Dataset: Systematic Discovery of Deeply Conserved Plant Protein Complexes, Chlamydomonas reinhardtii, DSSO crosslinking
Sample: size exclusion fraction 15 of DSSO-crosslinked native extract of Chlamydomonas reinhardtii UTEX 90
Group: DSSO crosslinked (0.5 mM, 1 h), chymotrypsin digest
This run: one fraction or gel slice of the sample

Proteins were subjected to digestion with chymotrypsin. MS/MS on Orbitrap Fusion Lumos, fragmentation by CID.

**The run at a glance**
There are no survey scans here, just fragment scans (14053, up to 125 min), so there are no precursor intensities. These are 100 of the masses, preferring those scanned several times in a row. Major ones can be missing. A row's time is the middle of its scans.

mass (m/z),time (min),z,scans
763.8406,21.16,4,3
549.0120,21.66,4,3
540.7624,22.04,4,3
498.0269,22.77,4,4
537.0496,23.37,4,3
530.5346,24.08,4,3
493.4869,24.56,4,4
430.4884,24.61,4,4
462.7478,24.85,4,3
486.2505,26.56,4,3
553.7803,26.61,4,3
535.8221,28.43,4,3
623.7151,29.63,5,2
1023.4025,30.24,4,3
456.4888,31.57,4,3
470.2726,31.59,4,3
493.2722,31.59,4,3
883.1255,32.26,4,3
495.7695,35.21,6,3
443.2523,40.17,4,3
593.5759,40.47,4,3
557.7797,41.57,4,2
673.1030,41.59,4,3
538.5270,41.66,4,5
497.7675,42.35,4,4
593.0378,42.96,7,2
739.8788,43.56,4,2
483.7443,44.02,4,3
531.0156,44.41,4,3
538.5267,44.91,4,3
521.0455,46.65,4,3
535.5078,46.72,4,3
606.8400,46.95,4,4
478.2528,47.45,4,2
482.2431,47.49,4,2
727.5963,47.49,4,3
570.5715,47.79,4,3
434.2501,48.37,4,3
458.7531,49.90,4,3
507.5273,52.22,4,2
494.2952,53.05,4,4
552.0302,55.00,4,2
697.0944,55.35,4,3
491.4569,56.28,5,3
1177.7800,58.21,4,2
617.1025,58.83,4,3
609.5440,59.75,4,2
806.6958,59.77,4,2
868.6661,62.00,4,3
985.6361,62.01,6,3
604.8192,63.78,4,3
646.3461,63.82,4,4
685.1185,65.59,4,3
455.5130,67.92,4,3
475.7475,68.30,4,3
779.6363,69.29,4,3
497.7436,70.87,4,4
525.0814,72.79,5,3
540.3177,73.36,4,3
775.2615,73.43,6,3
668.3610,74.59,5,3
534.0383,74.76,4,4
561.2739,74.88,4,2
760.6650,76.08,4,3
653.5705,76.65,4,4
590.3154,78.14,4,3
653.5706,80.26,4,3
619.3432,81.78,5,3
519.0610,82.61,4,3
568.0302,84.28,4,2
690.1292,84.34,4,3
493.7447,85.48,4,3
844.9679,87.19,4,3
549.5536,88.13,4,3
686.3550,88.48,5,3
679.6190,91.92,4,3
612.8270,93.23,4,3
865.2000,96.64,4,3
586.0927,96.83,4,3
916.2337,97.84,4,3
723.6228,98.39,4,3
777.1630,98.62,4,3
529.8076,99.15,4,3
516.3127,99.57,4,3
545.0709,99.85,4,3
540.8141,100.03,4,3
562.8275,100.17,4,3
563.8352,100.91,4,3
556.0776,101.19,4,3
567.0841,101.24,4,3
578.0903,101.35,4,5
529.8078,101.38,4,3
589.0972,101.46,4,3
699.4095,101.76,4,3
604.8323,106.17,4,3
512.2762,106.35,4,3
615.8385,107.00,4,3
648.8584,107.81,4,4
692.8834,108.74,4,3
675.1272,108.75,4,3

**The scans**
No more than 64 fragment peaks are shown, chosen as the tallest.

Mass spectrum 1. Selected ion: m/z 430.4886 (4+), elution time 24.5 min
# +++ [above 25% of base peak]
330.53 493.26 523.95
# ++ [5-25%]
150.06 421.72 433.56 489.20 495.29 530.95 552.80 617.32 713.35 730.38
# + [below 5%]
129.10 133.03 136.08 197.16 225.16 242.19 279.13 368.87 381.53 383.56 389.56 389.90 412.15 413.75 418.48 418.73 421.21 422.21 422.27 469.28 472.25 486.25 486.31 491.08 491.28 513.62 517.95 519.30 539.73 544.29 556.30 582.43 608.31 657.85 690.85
Call: KLPFEDARPQRKAY (confidence 0.90)
Peak assignments: 136.08 [Imm-Y], 225.16 [b2-NH3], 242.19 [b2], 330.53 [y8^3+], 368.87 [y9^3+], 469.28 [b4-NH3], 486.31 [b4], 489.20 [int. PFED], 493.26 [y12^3+], 495.29 [y8^2+], 530.95 [y13^3+], 544.29 [y9-NH3^2+], 552.80 [y9^2+], 608.31 [y10-H2O^2+], 617.32 [y10^2+], 690.85 [y11^2+], 713.35 [b6-NH3], 730.38 [b6]

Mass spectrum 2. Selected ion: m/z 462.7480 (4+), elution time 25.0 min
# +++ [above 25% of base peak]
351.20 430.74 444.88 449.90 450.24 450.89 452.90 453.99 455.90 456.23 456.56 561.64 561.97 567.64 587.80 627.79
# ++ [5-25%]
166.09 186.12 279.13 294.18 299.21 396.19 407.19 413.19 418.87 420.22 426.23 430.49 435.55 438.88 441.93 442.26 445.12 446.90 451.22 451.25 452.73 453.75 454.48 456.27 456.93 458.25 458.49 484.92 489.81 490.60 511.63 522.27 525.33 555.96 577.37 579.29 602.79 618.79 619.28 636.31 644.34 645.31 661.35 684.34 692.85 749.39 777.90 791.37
Call: EGERARTKDNNLLGKF (confidence 0.99)
Peak assignments: 166.09 [y1], 294.18 [y2], 299.21 [int. LGK], 351.20 [y3], 430.49 [y15^4+], 430.74 [y15^4+ isotope], 456.23 [b8-NH3^2+], 458.25 [precursor-H2O^4+], 458.49 [precursor-NH3^4+], 511.63 [y13^3+], 522.27 [b9^2+], 561.64 [b15^3+], 561.97 [b15^3+ isotope], 577.37 [y5], 579.29 [b10^2+], 627.79 [b11-NH3^2+], 636.31 [b11^2+], 684.34 [b12-NH3^2+], 692.85 [b12^2+], 749.39 [b13^2+], 777.90 [b14^2+]

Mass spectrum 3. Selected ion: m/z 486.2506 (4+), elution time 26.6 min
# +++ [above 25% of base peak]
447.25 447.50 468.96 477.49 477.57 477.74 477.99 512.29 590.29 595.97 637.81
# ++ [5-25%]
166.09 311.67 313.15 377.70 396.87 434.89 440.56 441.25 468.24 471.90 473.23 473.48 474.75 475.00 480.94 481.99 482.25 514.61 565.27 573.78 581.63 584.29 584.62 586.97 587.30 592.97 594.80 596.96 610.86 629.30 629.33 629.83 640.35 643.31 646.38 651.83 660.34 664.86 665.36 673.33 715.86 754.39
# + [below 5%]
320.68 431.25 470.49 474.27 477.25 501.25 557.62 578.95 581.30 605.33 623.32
Call: GVDEKKRYPDNQAKFF (confidence 0.99)
Peak assignments: 166.09 [y1], 313.15 [y2], 320.68 [y5^2+], 377.70 [y6^2+], 396.87 [b10^3+], 434.89 [b11^3+], 441.25 [y3], 477.57 [b12^3+], 481.99 [precursor-NH3^4+], 482.25 [precursor-NH3^4+ isotope], 501.25 [b13^3+], 512.29 [y4], 514.61 [y12^3+], 557.62 [y13^3+], 565.27 [y9^2+], 592.97 [b15^3+], 594.80 [b10^2+], 595.97 [y14^3+], 623.32 [y5-NH3], 640.35 [y5], 651.83 [b11^2+], 715.86 [b12^2+], 754.39 [y6]

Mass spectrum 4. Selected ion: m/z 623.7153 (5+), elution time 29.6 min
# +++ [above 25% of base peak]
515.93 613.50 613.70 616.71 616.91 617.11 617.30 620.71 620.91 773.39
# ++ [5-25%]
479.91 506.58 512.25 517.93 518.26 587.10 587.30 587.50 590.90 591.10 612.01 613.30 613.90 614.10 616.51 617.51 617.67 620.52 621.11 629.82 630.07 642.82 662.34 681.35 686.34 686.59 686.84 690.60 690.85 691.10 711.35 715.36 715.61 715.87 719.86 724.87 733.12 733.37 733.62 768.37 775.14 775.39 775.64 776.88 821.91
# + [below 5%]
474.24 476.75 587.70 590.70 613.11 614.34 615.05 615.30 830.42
Call: QGAVGRTTQAKNENNPSGQGRWPVKSAEF (confidence 0.60)
Peak assignments: 476.75 [b10-H2O^2+], 515.93 [y14^3+], 681.35 [y12^2+], 715.87 [y13-H2O^2+], 719.86 [b14-NH3^2+], 724.87 [y13^2+], 773.39 [y14^2+], 776.88 [b15-NH3^2+], 821.91 [y15-NH3^2+], 830.42 [y15^2+]

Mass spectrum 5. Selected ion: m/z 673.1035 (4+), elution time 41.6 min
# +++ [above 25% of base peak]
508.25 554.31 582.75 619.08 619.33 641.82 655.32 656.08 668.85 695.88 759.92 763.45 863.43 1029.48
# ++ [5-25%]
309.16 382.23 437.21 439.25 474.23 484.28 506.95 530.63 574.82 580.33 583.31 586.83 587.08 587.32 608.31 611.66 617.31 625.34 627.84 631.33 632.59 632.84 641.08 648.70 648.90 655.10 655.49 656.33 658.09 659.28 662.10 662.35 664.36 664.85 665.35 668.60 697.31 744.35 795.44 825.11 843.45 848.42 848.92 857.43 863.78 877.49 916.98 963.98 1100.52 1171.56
Call: TDEERLIGDAAKNQATVNPKRTVY (confidence 0.90)
Peak assignments: 382.23 [y6^2+], 439.25 [y7^2+], 506.95 [y13^3+], 530.63 [y14^3+], 554.31 [y15^3+], 574.82 [y10^2+], 586.83 [y21^4+], 587.08 [y21^4+ isotope], 587.32 [y21^4+ 2nd isotope], 611.66 [y17^3+], 619.08 [y22^4+], 619.33 [y22^4+ isotope], 641.82 [b12-NH3^2+], 668.60 [precursor-H2O^4+], 668.85 [precursor-NH3^4+], 695.88 [y12^2+], 744.35 [b6], 759.92 [y13^2+], 763.45 [y6], 795.44 [y14^2+], 825.11 [y22^3+], 848.42 [b16-H2O^2+], 848.92 [b16-H2O^2+ isotope], 857.43 [b7], 877.49 [y7], 916.98 [y17^2+], 963.98 [b18^2+], 1029.48 [b9], 1100.52 [b10], 1171.56 [b11]

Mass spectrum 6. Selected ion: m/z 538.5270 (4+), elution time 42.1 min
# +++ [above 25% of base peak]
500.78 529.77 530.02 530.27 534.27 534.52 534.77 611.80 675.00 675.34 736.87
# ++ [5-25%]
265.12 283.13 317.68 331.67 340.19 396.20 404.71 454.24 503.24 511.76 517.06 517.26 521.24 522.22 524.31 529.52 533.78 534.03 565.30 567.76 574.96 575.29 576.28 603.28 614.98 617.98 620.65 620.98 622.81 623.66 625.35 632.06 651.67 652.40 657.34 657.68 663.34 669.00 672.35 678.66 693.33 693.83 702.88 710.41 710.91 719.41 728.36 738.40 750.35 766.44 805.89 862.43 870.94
Call: KYHLHEVDEAYNKIKTY (confidence 0.99)
Peak assignments: 265.12 [y2-H2O], 283.13 [y2], 331.67 [b5-NH3^2+], 340.19 [b5^2+], 396.20 [b6-NH3^2+], 404.71 [b6^2+], 454.24 [b7^2+], 500.78 [y8^2+], 503.24 [b8-NH3^2+], 511.76 [b8^2+], 524.31 [y4], 534.03 [precursor-H2O^4+], 534.27 [precursor-NH3^4+], 534.52 [precursor-NH3^4+ isotope], 534.77 [precursor-NH3^4+ 2nd isotope], 565.30 [y9^2+], 567.76 [b9-NH3^2+], 574.96 [y14^3+], 575.29 [y14^3+ isotope], 576.28 [b9^2+], 603.28 [b10-NH3^2+], 611.80 [b10^2+], 620.65 [y15^3+], 620.98 [y15^3+ isotope], 622.81 [y10^2+], 623.66 [b15^3+], 652.40 [y5], 657.34 [b16^3+], 657.68 [b16^3+ isotope], 663.34 [y11-H2O^2+], 672.35 [y11^2+], 675.00 [y16^3+], 675.34 [y16^3+ isotope], 693.33 [b11^2+], 693.83 [b11^2+ isotope], 728.36 [y12-NH3^2+], 736.87 [y12^2+], 750.35 [b12^2+], 766.44 [y6], 862.43 [b14-NH3^2+], 870.94 [b14^2+]

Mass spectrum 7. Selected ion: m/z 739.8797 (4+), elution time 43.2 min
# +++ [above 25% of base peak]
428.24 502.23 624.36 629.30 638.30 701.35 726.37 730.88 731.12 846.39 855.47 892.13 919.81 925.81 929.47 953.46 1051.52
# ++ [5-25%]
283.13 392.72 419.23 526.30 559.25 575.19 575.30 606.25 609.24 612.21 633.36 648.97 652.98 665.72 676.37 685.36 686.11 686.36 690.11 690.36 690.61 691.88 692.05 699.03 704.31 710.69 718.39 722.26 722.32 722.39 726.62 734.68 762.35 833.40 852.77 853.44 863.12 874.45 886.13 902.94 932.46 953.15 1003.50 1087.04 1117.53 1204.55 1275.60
Call: VATEQRVAPVTLPSGRTLHPSQC[Carbamidomethyl]TSTY (confidence 0.90)
Peak assignments: 283.13 [y2], 392.72 [b7^2+], 419.23 [b8-H2O^2+], 428.24 [b8^2+], 526.30 [b10^2+], 624.36 [b12-H2O^2+], 633.36 [b12^2+], 685.36 [b6], 701.35 [y19^3+], 846.39 [y15^2+], 852.77 [y23^3+], 855.47 [b8], 863.12 [b24^3+], 892.13 [b25^3+], 902.94 [y16^2+], 925.81 [b26^3+], 929.47 [y25^3+], 953.15 [y26^3+], 953.46 [y17^2+], 1051.52 [y19^2+], 1087.04 [y20^2+]

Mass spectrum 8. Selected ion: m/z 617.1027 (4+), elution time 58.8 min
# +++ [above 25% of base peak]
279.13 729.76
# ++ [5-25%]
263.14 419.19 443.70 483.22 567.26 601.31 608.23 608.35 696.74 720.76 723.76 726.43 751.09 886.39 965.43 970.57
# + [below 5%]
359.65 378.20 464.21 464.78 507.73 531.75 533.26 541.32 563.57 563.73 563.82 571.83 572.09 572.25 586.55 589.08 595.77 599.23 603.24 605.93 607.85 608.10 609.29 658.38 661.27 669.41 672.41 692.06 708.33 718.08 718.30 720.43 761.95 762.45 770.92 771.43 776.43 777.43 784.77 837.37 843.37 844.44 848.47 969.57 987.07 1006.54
Call: ITSAKEVDVANGARKAIIIHVPY (confidence 0.90)
Peak assignments: 279.13 [y2], 378.20 [y3], 541.32 [y15^3+], 563.57 [y21^4+], 563.82 [y21^4+ isotope], 669.41 [y12^2+], 696.74 [b20^3+], 726.43 [y13^2+], 729.76 [b21^3+], 751.09 [y21^3+], 761.95 [y14^2+], 762.45 [y14^2+ isotope], 770.92 [b15^2+], 771.43 [b15^2+ isotope], 784.77 [y22^3+], 844.44 [b8]

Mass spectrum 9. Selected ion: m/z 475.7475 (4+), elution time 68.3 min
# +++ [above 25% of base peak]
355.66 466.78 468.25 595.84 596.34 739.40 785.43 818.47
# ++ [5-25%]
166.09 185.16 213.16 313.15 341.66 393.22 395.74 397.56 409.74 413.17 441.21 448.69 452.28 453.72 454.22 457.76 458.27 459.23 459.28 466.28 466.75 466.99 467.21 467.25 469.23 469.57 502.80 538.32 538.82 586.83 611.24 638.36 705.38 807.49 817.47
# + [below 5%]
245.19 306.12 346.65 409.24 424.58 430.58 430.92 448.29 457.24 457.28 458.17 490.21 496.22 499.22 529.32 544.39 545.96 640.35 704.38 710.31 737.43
Call: AHSEADVDATIAAARRVF (confidence 0.90)
Peak assignments: 166.09 [y1], 306.12 [b6^2+], 346.65 [b7-H2O^2+], 355.66 [b7^2+], 395.74 [y7^2+], 397.56 [y11^3+], 413.17 [b8^2+], 430.58 [y12^3+], 430.92 [y12^3+ isotope], 448.69 [b9^2+], 452.28 [y8^2+], 490.21 [b10-H2O^2+], 496.22 [b5], 499.22 [b10^2+], 502.80 [y9^2+], 529.32 [y10-H2O^2+], 538.32 [y10^2+], 586.83 [y11-H2O^2+], 595.84 [y11^2+], 596.34 [y11^2+ isotope], 611.24 [b6], 710.31 [b7]

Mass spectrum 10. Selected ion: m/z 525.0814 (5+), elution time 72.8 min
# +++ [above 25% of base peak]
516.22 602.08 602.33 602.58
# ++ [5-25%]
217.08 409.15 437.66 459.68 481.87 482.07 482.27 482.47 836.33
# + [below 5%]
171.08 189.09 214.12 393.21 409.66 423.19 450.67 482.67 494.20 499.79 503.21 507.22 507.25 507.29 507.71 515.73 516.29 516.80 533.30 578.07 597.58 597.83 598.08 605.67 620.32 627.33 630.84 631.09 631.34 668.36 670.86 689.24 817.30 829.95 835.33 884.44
Call: TDPAERESVKKSIDAFVKSVTGEK (confidence 0.60)
Peak assignments: 189.09 [a2], 217.08 [b2], 481.87 [y22^5+], 482.07 [y22^5+ isotope], 482.27 [y22^5+ 2nd isotope], 482.47 [y22^5+ 3rd isotope], 533.30 [y5], 620.32 [y6]

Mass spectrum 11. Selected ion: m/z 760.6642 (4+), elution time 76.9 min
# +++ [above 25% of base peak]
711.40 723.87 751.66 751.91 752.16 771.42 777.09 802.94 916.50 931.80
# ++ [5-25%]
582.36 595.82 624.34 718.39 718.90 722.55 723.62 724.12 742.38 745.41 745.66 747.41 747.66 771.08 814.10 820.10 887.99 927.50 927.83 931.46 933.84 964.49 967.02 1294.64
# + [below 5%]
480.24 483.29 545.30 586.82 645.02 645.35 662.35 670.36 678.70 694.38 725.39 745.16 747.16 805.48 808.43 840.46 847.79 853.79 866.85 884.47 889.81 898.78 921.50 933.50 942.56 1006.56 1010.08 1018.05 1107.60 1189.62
Call: LQLQVEPPTTTGGIPATIEAVEKRKAEY (confidence 0.90)
Peak assignments: 483.29 [b4], 582.36 [b5], 645.02 [y18^3+], 645.35 [y18^3+ isotope], 678.70 [y19^3+], 694.38 [b6-NH3], 711.40 [b6], 718.90 [y12^2+], 745.41 [y13-H2O^2+], 777.09 [y22^3+], 802.94 [y14^2+], 820.10 [y23^3+], 887.99 [y16^2+], 916.50 [y17^2+], 933.50 [y26^3+], 933.84 [y26^3+ isotope], 967.02 [y18^2+], 1006.56 [b9], 1107.60 [b10]

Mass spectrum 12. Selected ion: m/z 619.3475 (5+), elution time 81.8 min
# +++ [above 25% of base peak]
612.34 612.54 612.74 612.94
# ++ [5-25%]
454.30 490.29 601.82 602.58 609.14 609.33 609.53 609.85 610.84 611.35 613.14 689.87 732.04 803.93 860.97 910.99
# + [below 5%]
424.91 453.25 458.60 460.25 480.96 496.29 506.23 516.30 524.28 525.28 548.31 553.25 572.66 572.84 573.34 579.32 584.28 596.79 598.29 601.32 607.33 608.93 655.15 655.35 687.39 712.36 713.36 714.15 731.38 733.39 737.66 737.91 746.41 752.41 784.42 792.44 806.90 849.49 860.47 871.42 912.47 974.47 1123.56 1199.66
Call: KIVKDFTAQIQTLDIPGEVKKGYSPIGF (confidence 0.90)
Peak assignments: 424.91 [b11^3+], 458.60 [b12^3+], 460.25 [y13^3+], 496.29 [b13^3+], 516.30 [b9^2+], 548.31 [y10^2+], 572.84 [b10^2+], 573.34 [b10^2+ isotope], 687.39 [b12^2+], 689.87 [y13^2+], 737.91 [y14-NH3^2+], 746.41 [y14^2+], 792.44 [b14-H2O^2+], 803.93 [y15^2+], 860.47 [y16^2+], 860.97 [y16^2+ isotope], 910.99 [y17^2+]

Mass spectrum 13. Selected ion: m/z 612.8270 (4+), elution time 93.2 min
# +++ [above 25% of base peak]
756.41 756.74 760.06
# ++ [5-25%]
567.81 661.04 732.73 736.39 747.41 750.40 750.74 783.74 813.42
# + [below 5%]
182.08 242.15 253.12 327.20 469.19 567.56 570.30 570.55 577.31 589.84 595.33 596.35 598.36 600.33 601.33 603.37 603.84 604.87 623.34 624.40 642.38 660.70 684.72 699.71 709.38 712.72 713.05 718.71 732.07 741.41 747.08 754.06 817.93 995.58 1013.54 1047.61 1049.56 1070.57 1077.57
Call: VAAPSKTEEEVKNLEKLISEAY (confidence 0.90)
Peak assignments: 182.08 [y1], 242.15 [b3], 253.12 [y2], 469.19 [y4], 570.30 [y20^4+], 570.55 [y20^4+ isotope], 660.70 [b18^3+], 661.04 [b18^3+ isotope], 732.73 [b20^3+], 736.39 [y19^3+], 756.41 [b21^3+], 756.74 [b21^3+ isotope], 760.06 [y20^3+], 783.74 [y21^3+], 813.42 [b15^2+]

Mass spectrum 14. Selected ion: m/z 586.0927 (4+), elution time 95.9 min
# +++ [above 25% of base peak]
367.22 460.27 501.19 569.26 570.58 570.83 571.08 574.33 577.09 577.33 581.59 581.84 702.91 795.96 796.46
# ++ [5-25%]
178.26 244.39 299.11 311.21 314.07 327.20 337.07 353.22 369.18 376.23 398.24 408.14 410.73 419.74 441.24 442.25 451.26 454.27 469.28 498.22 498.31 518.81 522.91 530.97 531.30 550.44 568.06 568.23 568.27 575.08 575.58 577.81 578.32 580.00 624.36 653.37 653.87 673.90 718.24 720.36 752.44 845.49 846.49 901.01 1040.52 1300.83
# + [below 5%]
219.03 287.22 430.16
Call: RVPTPTVSVVDLVVQVEKKTF (confidence 0.90)
Peak assignments: 367.22 [b7-H2O^2+], 376.23 [b7^2+], 410.73 [b8-H2O^2+], 419.74 [b8^2+], 454.27 [b4], 460.27 [b9-H2O^2+], 469.28 [b9^2+], 518.81 [b10^2+], 530.97 [y14^3+], 531.30 [y14^3+ isotope], 581.59 [precursor-H2O^4+], 581.84 [precursor-H2O^4+ isotope], 624.36 [b12-NH3^2+], 653.37 [y11^2+], 653.87 [y11^2+ isotope], 702.91 [y12^2+], 752.44 [y13^2+], 795.96 [b15^2+], 796.46 [b15^2+ isotope], 845.49 [b16^2+], 901.01 [b17-H2O^2+]

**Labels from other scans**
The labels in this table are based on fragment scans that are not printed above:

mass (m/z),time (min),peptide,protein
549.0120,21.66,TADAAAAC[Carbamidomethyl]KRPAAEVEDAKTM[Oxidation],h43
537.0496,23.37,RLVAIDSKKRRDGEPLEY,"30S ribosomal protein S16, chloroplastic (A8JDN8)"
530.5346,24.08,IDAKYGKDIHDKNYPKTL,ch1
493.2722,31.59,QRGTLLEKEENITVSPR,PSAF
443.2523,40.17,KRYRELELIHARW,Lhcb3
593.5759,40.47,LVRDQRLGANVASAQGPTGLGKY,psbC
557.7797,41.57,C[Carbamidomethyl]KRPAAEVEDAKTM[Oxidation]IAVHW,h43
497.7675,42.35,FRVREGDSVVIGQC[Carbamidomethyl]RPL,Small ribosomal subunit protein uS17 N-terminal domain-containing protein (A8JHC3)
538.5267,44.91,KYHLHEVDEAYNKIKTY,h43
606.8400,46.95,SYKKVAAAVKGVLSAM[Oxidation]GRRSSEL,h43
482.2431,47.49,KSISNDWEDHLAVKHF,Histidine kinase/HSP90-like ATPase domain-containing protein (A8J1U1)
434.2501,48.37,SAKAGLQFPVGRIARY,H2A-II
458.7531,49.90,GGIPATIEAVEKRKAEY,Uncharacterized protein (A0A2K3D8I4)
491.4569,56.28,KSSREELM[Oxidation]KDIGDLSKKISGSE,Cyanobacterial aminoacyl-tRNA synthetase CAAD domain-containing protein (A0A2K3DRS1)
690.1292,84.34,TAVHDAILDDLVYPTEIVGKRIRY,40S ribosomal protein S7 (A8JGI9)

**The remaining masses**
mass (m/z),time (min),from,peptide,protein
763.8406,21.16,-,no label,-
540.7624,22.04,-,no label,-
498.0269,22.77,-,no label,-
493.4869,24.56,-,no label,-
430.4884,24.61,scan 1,KLPFEDARPQRKAY,Large ribosomal subunit protein bL28c (A8HWS8)
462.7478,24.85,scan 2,EGERARTKDNNLLGKF,HSP70
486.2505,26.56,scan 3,GVDEKKRYPDNQAKFF,PSAH
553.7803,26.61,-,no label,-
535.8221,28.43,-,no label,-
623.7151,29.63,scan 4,QGAVGRTTQAKNENNPSGQGRWPVKSAEF (uncertain),"Uncharacterized protein (A8HS59), if the peptide is right"
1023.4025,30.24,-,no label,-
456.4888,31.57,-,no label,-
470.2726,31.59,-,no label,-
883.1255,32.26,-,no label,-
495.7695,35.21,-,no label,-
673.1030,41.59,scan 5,TDEERLIGDAAKNQATVNPKRTVY,Uncharacterized protein (A8I7T8)
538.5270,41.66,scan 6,KYHLHEVDEAYNKIKTY,h43
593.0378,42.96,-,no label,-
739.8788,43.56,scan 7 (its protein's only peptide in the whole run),VATEQRVAPVTLPSGRTLHPSQC[Carbamidomethyl]TSTY,Uncharacterized protein (A8HYN3) (rests on one peptide)
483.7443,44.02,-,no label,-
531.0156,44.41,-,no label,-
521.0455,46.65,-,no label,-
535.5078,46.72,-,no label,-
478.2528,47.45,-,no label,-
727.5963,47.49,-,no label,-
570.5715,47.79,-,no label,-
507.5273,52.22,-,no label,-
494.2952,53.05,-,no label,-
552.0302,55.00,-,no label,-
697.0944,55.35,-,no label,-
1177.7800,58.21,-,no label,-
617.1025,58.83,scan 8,ITSAKEVDVANGARKAIIIHVPY,40S ribosomal protein S7 (A8JGI9)
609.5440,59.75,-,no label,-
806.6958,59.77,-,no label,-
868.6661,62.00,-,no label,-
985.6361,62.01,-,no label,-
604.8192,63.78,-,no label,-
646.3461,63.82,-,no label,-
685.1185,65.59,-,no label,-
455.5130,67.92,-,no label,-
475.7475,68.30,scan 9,AHSEADVDATIAAARRVF,GSA
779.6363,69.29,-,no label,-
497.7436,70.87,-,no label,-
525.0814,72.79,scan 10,TDPAERESVKKSIDAFVKSVTGEK (uncertain),"Cyanobacterial aminoacyl-tRNA synthetase CAAD domain-containing protein (A8IAW5), if the peptide is right"
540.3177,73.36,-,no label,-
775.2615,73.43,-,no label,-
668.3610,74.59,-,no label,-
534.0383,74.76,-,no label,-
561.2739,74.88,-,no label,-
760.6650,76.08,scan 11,LQLQVEPPTTTGGIPATIEAVEKRKAEY,Uncharacterized protein (A0A2K3D8I4)
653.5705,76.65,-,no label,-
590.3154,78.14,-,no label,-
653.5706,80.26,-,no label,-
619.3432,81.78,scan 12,KIVKDFTAQIQTLDIPGEVKKGYSPIGF,"Elongation factor Tu, chloroplastic (A0A2K3D3E1)"
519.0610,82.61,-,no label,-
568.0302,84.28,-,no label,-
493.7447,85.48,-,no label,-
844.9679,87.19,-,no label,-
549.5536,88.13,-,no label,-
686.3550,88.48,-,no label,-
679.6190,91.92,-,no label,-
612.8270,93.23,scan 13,VAAPSKTEEEVKNLEKLISEAY,Uncharacterized protein (A8JDN4)
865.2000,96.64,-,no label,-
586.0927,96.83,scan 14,RVPTPTVSVVDLVVQVEKKTF,GAPA
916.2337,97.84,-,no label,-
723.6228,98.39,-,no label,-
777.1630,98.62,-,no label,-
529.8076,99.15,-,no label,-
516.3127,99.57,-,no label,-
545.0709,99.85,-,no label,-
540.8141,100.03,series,"probably an ethoxylated polymer, in a series 44.026 Da apart in neutral mass",-
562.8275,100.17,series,"probably an ethoxylated polymer, in a series 44.026 Da apart in neutral mass",-
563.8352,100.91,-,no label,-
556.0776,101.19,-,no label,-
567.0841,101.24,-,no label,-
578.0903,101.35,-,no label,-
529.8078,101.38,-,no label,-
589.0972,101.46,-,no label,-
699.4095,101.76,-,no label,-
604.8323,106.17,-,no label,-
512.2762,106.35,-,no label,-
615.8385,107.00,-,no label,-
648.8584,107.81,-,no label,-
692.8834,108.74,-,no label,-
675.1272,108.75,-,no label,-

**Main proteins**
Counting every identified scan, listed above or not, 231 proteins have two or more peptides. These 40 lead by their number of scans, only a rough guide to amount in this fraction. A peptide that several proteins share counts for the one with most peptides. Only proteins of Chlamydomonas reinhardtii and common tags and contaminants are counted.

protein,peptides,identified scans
"Fe-assimilating protein 1 (h43, Q9LD42)",18,61
"Elongation factor Tu, chloroplastic (CHLRE_12g498600v5, A0A2K3D3E1)",16,34
"Ribulose bisphosphate carboxylase large chain (rbcL, P00877)",14,23
"Uncharacterized protein (CHLRE_06g261450v5, A8HXE1)",7,21
"Protein disulfide-isomerase (PDI, O48949)",15,20
"Uncharacterized protein (CHLRE_11g478800v5, A0A2K3D8I4)",12,17
"Uncharacterized protein (CHLRE_09g392867v5, A0A2K3DCH9)",10,15
"Glyceraldehyde-3-phosphate dehydrogenase A, chloroplastic (GAPA, P50362)",9,15
"Uncharacterized protein (CHLRE_09g388200v5, A8IZK3)",7,14
"Uncharacterized protein (CHLRE_13g568900v5, A8HS59)",5,14
"Coatomer subunit alpha (CHLRE_13g565850v5, A0A2K3CZA0)",10,13
"ATP synthase subunit alpha (atpA, Q96550)",10,12
"Uncharacterized protein (CHLRE_01g040000v5, A8HMG7)",7,12
"Histone H2A (H2A-II, P50567)",9,11
"Uncharacterized protein (CHLRE_14g617900v5, A8HNX3)",9,11
"Inosine-5'-monophosphate dehydrogenase (CHLRE_14g614300v5, A8JAP7)",7,11
"Large ribosomal subunit protein uL18 C-terminal eukaryotes domain-containing protein (CHLRE_14g621450v5, A8HP55)",8,10
"Uncharacterized protein (CHLRE_10g439900v5, A0A2K3DAF7)",5,10
"38 kDa ribosome-associated protein (Rap38, Q6Y682)",5,10
"Calcium sensing receptor (CaS, Q75T33)",5,10
"Dihydrolipoamide acetyltransferase component of pyruvate dehydrogenase complex (CHLRE_03g158900v5, A0A2K3DW88)",4,10
"Elongation factor 3 (CHLRE_04g222700v5, A8ISZ1)",8,9
Mastigoneme-like protein (Q8LRM7),7,9
"Tubulin beta-1/beta-2 chain (TUBB1, P04690)",6,9
"Cyanobacterial aminoacyl-tRNA synthetase CAAD domain-containing protein (CHLRE_05g233950v5, A0A2K3DRS1)",5,9
"Photosystem I reaction center subunit VI, chloroplastic (PSAH, P13352)",4,9
"40S ribosomal protein S7 (CHLRE_12g498900v5, A8JGI9)",3,9
Histone H2B.3 (P54346) (or a close relative),6,8
"Photosystem I reaction center subunit III, chloroplastic (PSAF, P12356)",6,8
"Fructose-bisphosphate aldolase 1, chloroplastic (ALDCHL, Q42690)",5,8
"Large ribosomal subunit protein bL28c (CHLRE_06g265800v5, A8HWS8)",5,8
"Small ribosomal subunit protein uS17 N-terminal domain-containing protein (CHLRE_12g514500v5, A8JHC3)",5,8
"Cyanobacterial aminoacyl-tRNA synthetase CAAD domain-containing protein (CHLRE_10g433950v5, A8IAW5)",5,8
"Uncharacterized protein (CHLRE_02g103550v5, A8I4H4)",5,8
"Photosystem II CP43 reaction center protein (psbC, P10898)",4,8
"Geranylgeranyl diphosphate reductase, chloroplastic (CHLRE_01g050950v5, A8HNE8)",4,8
"Phosphoglycerate mutase (CHLRE_06g293150v5, A0A2K3DQE1)",4,8
"Ribosome-recycling factor, chloroplastic (CHLRE_03g156050v5, A0A2K3DW10)",4,8
"30S ribosomal protein S16, chloroplastic (CHLRE_12g494450v5, A8JDN8)",4,8
"Uncharacterized protein (CHLRE_06g278255v5, A0A2K3DPC8)",6,7